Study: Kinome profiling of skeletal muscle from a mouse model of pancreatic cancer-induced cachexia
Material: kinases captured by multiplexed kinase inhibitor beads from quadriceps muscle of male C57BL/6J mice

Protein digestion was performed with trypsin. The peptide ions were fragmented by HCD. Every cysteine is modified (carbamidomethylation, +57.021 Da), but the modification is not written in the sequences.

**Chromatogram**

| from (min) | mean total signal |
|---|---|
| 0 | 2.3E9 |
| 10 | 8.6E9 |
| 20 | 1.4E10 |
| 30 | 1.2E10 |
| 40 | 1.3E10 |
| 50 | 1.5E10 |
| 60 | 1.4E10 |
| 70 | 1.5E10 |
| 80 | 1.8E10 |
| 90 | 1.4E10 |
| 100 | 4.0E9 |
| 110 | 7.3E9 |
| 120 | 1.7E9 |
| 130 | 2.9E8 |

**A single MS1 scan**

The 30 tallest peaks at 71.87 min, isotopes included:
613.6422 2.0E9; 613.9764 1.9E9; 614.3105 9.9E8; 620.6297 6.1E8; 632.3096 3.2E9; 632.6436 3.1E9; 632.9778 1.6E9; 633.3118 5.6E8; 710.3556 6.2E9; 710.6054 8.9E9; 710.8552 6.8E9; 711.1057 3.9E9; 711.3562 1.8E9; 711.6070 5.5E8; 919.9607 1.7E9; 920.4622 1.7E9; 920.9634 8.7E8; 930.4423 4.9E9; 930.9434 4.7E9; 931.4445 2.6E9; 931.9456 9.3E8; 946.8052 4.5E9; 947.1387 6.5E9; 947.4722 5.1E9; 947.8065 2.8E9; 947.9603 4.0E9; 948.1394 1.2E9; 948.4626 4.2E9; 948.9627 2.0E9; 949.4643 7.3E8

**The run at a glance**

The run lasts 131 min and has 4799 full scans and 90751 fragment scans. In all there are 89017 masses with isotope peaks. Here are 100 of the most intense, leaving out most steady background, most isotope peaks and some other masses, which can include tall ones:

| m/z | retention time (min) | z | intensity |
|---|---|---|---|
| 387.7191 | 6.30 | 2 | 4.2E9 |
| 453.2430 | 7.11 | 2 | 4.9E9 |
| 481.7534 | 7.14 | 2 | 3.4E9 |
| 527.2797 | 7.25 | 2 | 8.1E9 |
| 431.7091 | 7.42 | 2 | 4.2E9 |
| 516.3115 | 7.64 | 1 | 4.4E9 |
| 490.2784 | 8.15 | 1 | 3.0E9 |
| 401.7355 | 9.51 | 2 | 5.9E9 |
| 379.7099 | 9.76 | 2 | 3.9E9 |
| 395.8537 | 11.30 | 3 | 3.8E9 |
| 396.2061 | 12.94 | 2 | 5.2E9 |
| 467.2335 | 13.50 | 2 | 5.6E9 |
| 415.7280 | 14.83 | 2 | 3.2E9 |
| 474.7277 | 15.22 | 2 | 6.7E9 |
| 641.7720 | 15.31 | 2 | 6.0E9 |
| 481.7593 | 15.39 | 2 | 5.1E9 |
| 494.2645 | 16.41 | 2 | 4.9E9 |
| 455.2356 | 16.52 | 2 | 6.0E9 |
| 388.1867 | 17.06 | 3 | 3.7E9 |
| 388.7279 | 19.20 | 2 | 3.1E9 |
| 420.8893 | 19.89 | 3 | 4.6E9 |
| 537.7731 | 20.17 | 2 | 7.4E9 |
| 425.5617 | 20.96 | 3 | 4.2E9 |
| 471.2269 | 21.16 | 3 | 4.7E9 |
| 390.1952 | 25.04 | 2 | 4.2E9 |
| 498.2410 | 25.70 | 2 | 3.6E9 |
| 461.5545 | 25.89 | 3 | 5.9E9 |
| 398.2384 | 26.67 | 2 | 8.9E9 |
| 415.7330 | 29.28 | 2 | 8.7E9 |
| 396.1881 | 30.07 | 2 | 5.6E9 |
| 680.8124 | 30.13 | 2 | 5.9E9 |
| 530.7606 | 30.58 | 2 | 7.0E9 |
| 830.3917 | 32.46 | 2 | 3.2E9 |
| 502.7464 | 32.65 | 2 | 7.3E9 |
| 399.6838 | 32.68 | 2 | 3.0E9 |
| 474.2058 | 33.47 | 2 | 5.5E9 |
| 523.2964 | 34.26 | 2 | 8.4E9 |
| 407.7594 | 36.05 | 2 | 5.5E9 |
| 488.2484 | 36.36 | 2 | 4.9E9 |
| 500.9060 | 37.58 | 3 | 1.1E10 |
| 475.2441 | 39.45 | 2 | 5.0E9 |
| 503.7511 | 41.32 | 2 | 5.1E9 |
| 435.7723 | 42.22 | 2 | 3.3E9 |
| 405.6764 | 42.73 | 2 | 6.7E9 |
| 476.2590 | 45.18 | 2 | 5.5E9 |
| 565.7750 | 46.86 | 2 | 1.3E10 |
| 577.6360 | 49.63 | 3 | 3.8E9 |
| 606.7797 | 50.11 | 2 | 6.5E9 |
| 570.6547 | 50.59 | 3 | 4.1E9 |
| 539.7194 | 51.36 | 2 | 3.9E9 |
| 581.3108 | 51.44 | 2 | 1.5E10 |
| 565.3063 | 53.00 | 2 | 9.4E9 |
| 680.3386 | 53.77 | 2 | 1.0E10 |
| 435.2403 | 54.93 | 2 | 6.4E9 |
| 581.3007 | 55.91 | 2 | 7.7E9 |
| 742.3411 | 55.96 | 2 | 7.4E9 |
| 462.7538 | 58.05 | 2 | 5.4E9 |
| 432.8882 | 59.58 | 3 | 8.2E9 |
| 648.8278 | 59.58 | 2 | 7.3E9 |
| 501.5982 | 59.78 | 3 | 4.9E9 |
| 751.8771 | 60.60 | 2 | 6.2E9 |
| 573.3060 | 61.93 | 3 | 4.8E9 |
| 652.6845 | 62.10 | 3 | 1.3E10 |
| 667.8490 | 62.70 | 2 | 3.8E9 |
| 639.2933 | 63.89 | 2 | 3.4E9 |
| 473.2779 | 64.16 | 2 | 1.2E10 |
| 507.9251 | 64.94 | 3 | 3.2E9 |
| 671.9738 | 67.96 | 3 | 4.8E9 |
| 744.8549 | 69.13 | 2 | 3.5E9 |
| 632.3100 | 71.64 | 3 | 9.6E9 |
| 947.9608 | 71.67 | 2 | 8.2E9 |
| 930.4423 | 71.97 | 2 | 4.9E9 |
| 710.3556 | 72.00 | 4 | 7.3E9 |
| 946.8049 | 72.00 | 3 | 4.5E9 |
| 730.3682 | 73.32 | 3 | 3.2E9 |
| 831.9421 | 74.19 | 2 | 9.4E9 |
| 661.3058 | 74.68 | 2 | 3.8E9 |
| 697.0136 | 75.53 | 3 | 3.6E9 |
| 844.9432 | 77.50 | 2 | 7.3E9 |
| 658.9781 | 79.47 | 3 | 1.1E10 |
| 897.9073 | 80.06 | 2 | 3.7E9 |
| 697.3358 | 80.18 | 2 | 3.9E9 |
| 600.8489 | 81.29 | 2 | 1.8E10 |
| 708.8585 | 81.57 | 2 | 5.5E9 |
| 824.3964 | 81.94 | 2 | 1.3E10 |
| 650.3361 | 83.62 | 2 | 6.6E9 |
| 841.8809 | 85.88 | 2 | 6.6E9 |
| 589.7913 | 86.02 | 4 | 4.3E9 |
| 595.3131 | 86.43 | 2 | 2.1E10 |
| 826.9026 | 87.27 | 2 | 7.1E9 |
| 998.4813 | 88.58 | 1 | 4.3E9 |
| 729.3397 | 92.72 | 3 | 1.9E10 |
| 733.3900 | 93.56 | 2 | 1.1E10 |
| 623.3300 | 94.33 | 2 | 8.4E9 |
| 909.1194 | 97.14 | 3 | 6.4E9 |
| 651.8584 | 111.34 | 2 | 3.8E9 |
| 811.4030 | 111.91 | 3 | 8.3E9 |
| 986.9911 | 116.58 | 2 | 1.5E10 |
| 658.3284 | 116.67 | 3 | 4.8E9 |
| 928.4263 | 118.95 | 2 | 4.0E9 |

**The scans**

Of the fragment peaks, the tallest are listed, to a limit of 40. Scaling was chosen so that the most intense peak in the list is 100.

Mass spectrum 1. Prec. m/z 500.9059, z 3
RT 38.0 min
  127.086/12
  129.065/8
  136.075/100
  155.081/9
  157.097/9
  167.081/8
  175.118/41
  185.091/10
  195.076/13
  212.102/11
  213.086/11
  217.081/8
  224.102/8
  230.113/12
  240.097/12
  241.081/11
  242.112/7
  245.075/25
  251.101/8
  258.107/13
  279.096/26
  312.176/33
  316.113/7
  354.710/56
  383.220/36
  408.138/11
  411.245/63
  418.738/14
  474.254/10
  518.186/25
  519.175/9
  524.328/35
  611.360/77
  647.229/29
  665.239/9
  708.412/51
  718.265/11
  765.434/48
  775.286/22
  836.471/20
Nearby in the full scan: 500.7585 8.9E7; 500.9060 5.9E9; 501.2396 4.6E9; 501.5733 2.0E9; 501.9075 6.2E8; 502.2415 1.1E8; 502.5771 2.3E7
Best match: QEYDEAGPSIVHR - secure
From: Actin, alpha skeletal muscle (Acta1, P68134) (or a close relative)
Annotation: 175.118 -> y(1), 312.176 -> y(2), 411.245 -> y(3), 524.328 -> y(4), 611.360 -> y(5), 708.412 -> y(6), 354.710 -> y(6)^2, 765.434 -> y(7), 383.220 -> y(7)^2, 836.471 -> y(8), 418.738 -> y(8)^2, 258.107 -> b(2), 665.239 -> b(5), 474.254 -> y(9)-H2O^2, 240.097 -> b(2)-H2O, 241.081 -> b(2)-NH3, 518.186 -> b(4)-H2O, 519.175 -> b(4)-NH3, 647.229 -> b(5)-H2O, 718.265 -> b(6)-H2O, 775.286 -> b(7)-H2O, 230.113 -> a(2), 127.086 -> GP-CO internal, 129.065 -> AG internal, 155.081 -> GP internal, 157.097 -> PS-CO internal, 167.081 -> PS-H2O internal, 185.091 -> PS internal, 217.081 -> DE-CO internal, 224.102 -> GPS-H2O internal, 242.112 -> GPS internal, 245.075 -> DE internal, 251.101 -> YD-CO internal, 279.096 -> YD internal, 316.113 -> DEA internal, 408.138 -> EYD internal, 136.075 -> imm Y

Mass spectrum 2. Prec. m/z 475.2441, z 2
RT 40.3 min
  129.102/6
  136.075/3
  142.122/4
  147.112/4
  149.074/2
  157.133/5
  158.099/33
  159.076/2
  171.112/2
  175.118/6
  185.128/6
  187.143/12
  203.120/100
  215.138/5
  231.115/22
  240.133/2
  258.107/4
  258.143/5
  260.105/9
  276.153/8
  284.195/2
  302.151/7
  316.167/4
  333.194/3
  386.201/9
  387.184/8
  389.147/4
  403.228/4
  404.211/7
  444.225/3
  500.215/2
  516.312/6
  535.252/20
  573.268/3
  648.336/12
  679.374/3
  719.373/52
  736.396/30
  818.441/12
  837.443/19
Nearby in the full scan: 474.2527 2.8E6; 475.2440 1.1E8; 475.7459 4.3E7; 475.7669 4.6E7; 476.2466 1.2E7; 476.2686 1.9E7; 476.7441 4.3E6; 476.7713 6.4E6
Best match: MVALMQEK - secure
From: Myosin-4 (Myh4, Q5SX39) (or a close relative)
Annotation: 147.112 -> y(1), 276.153 -> y(2), 404.211 -> y(3), 535.252 -> y(4), 648.336 -> y(5), 719.373 -> y(6), 818.441 -> y(7), 231.115 -> b(2), 302.151 -> b(3), 129.102 -> y(1)-H2O, 258.143 -> y(2)-H2O, 386.201 -> y(3)-H2O, 387.184 -> y(3)-NH3, 203.120 -> a(2), 157.133 -> AL-CO internal, 171.112 -> VA internal, 185.128 -> AL internal, 258.107 -> QE internal, 260.105 -> MQ internal, 284.195 -> VAL internal, 316.167 -> ALM internal, 389.147 -> MQE internal, 444.225 -> ALMQ internal
Likely also present: ITGYIVER/2 at m/z 475.77, with 175.118 -> y(1), 215.138 -> b(2), 403.228 -> y(3), 516.312 -> y(4), 679.374 -> y(5), 736.396 -> y(6), 837.443 -> y(7)

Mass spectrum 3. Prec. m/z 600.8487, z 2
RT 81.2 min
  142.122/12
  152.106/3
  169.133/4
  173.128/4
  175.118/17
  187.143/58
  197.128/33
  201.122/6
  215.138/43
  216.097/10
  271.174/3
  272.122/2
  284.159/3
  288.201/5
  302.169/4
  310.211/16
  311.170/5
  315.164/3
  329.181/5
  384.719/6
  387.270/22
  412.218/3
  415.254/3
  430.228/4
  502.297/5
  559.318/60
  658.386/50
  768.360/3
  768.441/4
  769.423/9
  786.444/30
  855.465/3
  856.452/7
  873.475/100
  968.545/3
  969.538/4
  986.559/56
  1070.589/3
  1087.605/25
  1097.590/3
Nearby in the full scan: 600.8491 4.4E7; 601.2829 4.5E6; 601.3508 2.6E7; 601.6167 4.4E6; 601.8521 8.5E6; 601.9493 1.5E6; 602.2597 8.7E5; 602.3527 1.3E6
Best match: ITLSQVGDVLR - secure
From: Myosin light chain 1/3, skeletal muscle isoform (Myl1, P05977)
Annotation: 175.118 -> y(1), 288.201 -> y(2), 387.270 -> y(3), 502.297 -> y(4), 559.318 -> y(5), 658.386 -> y(6), 786.444 -> y(7), 873.475 -> y(8), 986.559 -> y(9), 1087.605 -> y(10), 215.138 -> b(2), 415.254 -> b(4), 271.174 -> y(2)-NH3, 769.423 -> y(7)-NH3, 384.719 -> y(7)-H2O^2, 855.465 -> y(8)-H2O, 856.452 -> y(8)-NH3, 968.545 -> y(9)-H2O, 969.538 -> y(9)-NH3, 1070.589 -> y(10)-NH3, 197.128 -> b(2)-H2O, 310.211 -> b(3)-H2O, 187.143 -> a(2), 173.128 -> LS-CO internal, 201.122 -> LS internal, 216.097 -> SQ internal, 272.122 -> VGD internal, 284.159 -> TLS-H2O internal, 302.169 -> TLS internal, 311.170 -> LSQ-H2O internal, 315.164 -> SQV internal, 329.181 -> LSQ internal, 430.228 -> TLSQ internal

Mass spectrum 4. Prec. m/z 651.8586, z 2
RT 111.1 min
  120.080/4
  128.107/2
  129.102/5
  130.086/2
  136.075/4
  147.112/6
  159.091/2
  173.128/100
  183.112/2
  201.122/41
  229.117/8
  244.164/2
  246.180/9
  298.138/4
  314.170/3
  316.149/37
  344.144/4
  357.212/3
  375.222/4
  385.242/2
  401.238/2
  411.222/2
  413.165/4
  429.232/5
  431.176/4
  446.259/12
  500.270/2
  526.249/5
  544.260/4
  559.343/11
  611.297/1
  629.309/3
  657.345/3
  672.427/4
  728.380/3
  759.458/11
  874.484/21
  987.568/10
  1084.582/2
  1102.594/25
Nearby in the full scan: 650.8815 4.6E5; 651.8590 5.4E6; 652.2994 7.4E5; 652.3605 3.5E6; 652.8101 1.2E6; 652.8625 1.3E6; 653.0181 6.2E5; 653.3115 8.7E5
Best match: SLDLDSIIAEVK - secure
From: Keratin, type II cytoskeletal 1 (KRT1, P04264, Homo sapiens) (or a close relative), a common contaminant
Annotation: 147.112 -> y(1), 246.180 -> y(2), 375.222 -> y(3), 446.259 -> y(4), 559.343 -> y(5), 672.427 -> y(6), 759.458 -> y(7), 874.484 -> y(8), 987.568 -> y(9), 1102.594 -> y(10), 201.122 -> b(2), 316.149 -> b(3), 429.232 -> b(4), 544.260 -> b(5), 129.102 -> y(1)-H2O, 130.086 -> y(1)-NH3, 357.212 -> y(3)-H2O, 1084.582 -> y(10)-H2O, 183.112 -> b(2)-H2O, 298.138 -> b(3)-H2O, 411.222 -> b(4)-H2O, 526.249 -> b(5)-H2O, 173.128 -> a(2), 401.238 -> a(4), 229.117 -> LD internal, 314.170 -> IAE internal, 344.144 -> DLD internal, 385.242 -> SIIA internal, 431.176 -> DLDS internal

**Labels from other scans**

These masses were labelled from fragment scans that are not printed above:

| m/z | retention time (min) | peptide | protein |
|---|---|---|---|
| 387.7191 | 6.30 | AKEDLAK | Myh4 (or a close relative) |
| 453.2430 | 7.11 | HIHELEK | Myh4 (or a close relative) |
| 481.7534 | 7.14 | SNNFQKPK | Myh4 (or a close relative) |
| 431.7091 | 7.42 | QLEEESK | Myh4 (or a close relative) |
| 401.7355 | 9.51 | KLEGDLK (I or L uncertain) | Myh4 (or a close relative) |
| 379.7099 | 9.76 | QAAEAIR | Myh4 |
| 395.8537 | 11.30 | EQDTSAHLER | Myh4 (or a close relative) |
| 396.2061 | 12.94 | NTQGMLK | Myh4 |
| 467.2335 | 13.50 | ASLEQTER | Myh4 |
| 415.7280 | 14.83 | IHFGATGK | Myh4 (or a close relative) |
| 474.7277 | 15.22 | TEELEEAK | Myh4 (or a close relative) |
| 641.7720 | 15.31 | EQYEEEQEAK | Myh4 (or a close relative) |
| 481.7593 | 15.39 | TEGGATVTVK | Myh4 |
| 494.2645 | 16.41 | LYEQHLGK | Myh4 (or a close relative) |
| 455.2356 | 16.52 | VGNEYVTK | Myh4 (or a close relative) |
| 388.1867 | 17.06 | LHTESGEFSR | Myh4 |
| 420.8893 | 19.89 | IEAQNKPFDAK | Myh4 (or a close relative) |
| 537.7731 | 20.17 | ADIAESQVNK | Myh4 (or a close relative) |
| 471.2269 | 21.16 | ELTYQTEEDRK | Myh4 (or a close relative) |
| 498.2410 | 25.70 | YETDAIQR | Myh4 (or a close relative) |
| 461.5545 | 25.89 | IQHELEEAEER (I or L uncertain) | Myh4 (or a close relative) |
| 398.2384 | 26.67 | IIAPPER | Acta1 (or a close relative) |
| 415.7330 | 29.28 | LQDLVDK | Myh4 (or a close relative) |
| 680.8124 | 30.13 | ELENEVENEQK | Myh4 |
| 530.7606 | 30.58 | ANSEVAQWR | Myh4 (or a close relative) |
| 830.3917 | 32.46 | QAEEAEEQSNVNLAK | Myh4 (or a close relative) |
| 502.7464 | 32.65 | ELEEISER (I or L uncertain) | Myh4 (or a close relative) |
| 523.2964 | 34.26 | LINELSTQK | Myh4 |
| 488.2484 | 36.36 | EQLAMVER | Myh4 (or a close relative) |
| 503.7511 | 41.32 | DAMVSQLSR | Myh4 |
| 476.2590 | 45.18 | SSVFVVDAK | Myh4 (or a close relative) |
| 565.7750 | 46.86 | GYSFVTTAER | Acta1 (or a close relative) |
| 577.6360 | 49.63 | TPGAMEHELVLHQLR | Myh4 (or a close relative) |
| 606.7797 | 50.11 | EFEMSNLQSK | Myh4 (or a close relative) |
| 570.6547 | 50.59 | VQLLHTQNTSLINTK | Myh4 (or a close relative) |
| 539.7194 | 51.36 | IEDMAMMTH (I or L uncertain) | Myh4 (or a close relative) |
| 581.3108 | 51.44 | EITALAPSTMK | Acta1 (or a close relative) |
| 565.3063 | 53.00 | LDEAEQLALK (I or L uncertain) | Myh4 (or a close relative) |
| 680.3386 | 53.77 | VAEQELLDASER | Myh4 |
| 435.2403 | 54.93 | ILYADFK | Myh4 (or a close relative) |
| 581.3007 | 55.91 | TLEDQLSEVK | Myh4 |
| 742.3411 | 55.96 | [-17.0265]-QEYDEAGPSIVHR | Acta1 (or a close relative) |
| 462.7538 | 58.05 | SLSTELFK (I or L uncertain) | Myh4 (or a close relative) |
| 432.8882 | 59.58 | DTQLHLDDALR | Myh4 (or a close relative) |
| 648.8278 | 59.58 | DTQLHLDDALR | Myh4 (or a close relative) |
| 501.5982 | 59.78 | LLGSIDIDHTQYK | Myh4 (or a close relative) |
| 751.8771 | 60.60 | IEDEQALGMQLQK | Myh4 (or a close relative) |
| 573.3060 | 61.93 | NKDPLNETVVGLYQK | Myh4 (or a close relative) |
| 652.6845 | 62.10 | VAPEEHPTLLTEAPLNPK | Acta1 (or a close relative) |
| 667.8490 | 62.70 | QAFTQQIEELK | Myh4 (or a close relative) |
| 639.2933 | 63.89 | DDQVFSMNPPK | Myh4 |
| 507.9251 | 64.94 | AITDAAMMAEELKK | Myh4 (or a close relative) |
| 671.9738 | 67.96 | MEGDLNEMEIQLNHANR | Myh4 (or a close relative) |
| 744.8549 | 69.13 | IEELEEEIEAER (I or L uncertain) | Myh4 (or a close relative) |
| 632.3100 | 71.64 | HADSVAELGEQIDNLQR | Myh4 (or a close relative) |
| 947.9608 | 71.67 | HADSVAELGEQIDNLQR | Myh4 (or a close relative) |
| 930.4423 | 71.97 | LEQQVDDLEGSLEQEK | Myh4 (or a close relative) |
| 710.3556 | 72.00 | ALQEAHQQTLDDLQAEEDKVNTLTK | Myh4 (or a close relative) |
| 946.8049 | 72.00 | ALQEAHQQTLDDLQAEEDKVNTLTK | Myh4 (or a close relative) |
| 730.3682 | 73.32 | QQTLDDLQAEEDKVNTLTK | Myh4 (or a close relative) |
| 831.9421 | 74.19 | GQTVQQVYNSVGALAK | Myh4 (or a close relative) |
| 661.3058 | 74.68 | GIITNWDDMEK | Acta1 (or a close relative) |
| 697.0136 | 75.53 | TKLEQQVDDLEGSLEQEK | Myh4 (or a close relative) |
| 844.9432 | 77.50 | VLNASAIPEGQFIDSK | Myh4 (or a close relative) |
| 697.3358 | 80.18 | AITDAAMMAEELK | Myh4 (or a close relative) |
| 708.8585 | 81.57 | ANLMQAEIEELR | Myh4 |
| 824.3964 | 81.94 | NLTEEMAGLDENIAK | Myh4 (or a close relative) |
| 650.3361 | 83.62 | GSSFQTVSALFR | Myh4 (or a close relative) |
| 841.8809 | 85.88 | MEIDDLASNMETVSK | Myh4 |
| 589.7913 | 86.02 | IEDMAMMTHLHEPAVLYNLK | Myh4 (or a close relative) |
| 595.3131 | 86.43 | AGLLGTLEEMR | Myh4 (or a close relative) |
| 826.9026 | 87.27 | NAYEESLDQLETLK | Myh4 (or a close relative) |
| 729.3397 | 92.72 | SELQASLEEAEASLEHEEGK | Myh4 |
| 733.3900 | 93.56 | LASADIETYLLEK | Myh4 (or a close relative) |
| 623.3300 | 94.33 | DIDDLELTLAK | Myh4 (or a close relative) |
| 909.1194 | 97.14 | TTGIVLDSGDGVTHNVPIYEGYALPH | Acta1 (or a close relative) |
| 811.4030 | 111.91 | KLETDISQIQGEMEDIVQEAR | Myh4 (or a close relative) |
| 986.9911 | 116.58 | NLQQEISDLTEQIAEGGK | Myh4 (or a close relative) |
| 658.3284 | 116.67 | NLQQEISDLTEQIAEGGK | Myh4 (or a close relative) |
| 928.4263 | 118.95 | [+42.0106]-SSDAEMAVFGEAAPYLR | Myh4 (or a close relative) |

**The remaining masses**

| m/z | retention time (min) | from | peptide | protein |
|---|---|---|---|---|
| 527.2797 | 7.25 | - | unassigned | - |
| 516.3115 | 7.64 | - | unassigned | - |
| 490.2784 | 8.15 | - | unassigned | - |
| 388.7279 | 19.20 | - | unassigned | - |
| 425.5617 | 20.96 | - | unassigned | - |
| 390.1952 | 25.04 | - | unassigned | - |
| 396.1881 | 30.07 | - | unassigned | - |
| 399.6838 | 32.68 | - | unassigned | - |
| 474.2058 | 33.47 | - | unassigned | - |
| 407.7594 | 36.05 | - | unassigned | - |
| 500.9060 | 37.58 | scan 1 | QEYDEAGPSIVHR | Acta1 (or a close relative) |
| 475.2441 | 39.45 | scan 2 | MVALMQEK | Myh4 (or a close relative) |
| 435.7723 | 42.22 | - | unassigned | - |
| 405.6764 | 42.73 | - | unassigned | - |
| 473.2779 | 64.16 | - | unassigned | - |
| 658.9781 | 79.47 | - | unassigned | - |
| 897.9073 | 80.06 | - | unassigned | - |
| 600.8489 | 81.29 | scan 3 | ITLSQVGDVLR | Myl1 |
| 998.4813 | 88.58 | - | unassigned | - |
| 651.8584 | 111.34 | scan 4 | SLDLDSIIAEVK | KRT1 of Homo sapiens (or a close relative), a contaminant |

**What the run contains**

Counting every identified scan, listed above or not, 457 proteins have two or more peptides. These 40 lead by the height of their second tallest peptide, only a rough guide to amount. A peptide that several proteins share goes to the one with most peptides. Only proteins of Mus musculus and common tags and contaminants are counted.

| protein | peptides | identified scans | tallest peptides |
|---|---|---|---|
| Myosin-4 (Myh4, Q5SX39) | 675 | 7171 | 2.1E10 1.9E10 1.9E10 |
| Actin, alpha skeletal muscle (Acta1, P68134) | 189 | 2542 | 1.8E10 1.7E10 1.6E10 |
| Glyceraldehyde-3-phosphate dehydrogenase (Gapdh, P16858) | 59 | 350 | 2.0E9 1.9E9 1.5E9 |
| Titin (Ttn, A2ASS6) | 2559 | 6564 | 1.9E9 1.8E9 7.0E8 |
| Keratin, type I cytoskeletal 10 (KRT10, P13645, Homo sapiens), a common contaminant | 73 | 421 | 2.0E9 1.8E9 1.5E9 |
| Calsequestrin-1 (Casq1, O09165) | 55 | 201 | 1.8E9 1.7E9 1.4E9 |
| Myosin light chain 1/3, skeletal muscle isoform (Myl1, P05977) | 44 | 164 | 1.8E10 1.7E9 1.3E9 |
| Myosin-1 (Myh1, Q5SX40) | 73 | 258 | 1.3E9 1.3E9 9.2E8 |
| Trypsin (P00761, Sus scrofa), a common contaminant | 31 | 107 | 4.8E9 1.2E9 5.8E8 |
| Keratin, type II cytoskeletal 1 (KRT1, P04264, Homo sapiens), a common contaminant | 75 | 294 | 3.8E9 1.1E9 1.1E9 |
| Keratin, type II cytoskeletal 2 epidermal (KRT2, P35908, Homo sapiens), a common contaminant | 63 | 276 | 1.7E9 1.0E9 9.0E8 |
| Nebulin (Neb, A0A571BF58) | 587 | 1281 | 1.4E9 9.3E8 8.1E8 |
| Alpha-actinin-3 (Actn3, O88990) | 93 | 363 | 6.2E8 6.0E8 5.6E8 |
| Troponin T, fast skeletal muscle (Tnnt3, Q9QZ47) | 33 | 109 | 6.5E8 5.4E8 4.4E8 |
| Sarcoplasmic/endoplasmic reticulum calcium ATPase 1 (Atp2a1, Q8R429) | 64 | 307 | 1.8E9 5.3E8 4.7E8 |
| Myomesin 2 (Myom2, Q14BI5) | 127 | 362 | 8.0E8 4.9E8 2.9E8 |
| Glycogen phosphorylase, muscle form (Pygm, Q9WUB3) | 94 | 243 | 5.6E8 3.7E8 3.7E8 |
| Myozenin-1 (Myoz1, Q9JK37) | 25 | 93 | 3.5E8 3.4E8 3.2E8 |
| Desmin (Des, P31001) | 41 | 122 | 3.7E8 3.3E8 2.4E8 |
| Keratin, type I cytoskeletal 9 (KRT9, P35527, Homo sapiens), a common contaminant | 47 | 162 | 3.9E8 3.2E8 2.9E8 |
| Collagen alpha-1(I) chain (Col1a1, P11087) | 46 | 183 | 3.2E8 2.8E8 2.7E8 |
| Alpha-S1-casein (CSN1S1, P02662, Bos taurus), a common contaminant | 15 | 41 | 5.5E8 2.7E8 2.5E8 |
| Myosin regulatory light chain 11 (Myl11, P97457) | 17 | 49 | 2.9E8 2.5E8 1.8E8 |
| Myomesin-1 (Myom1, Q62234) | 136 | 311 | 2.8E8 2.3E8 2.3E8 |
| F-actin-capping protein subunit alpha-2 (Capza2, P47754) | 21 | 57 | 6.4E8 2.1E8 1.1E8 |
| ADP/ATP translocase 1 (Slc25a4, P48962) | 23 | 57 | 2.7E8 1.9E8 1.9E8 |
| Collagen alpha-1(III) chain (Col3a1, P08121) | 37 | 108 | 2.2E8 1.8E8 1.3E8 |
| Myosin-2 (Myh2, G3UW82) | 39 | 95 | 2.5E8 1.8E8 1.8E8 |
| trypsin (Try10, Q792Z1) | 5 | 17 | 2.3E8 1.8E8 4.6E7 |
| Collagen alpha-2(I) chain (Col1a2, Q01149) | 47 | 130 | 2.0E8 1.7E8 1.7E8 |
| Actin, cytoplasmic 2 (Actg1, P63260) | 17 | 53 | 1.7E8 1.5E8 9.5E7 |
| Actin, alpha cardiac muscle 1 (Actc1, P68033) (or a close relative) | 5 | 70 | 5.7E8 1.2E8 6.4E7 |
| Creatine kinase M-type (Ckm, P07310) | 22 | 59 | 1.3E8 1.1E8 8.7E7 |
| Myosin-binding protein C, fast-type (Mybpc2, Q5XKE0) | 68 | 125 | 1.3E8 1.0E8 9.1E7 |
| Alpha-S2-casein (CSN1S2, P02663, Bos taurus), a common contaminant | 11 | 18 | 1.1E8 1.0E8 9.4E7 |
| Keratin, type I cytoskeletal 14 (KRT14, P02533, Homo sapiens), a common contaminant | 29 | 51 | 2.6E8 8.8E7 7.0E7 |
| Tropomyosin alpha-1 chain (Tpm1, P58771) | 16 | 31 | 1.5E8 8.6E7 4.0E7 |
| F-actin-capping protein subunit beta (Capzb, P47757) | 18 | 36 | 8.7E7 8.3E7 7.6E7 |
| Fructose-bisphosphate aldolase A (Aldoa, P05064) | 25 | 63 | 9.7E7 8.2E7 7.3E7 |
| Filamin-C (Flnc, Q8VHX6) | 134 | 206 | 1.4E8 7.8E7 6.9E7 |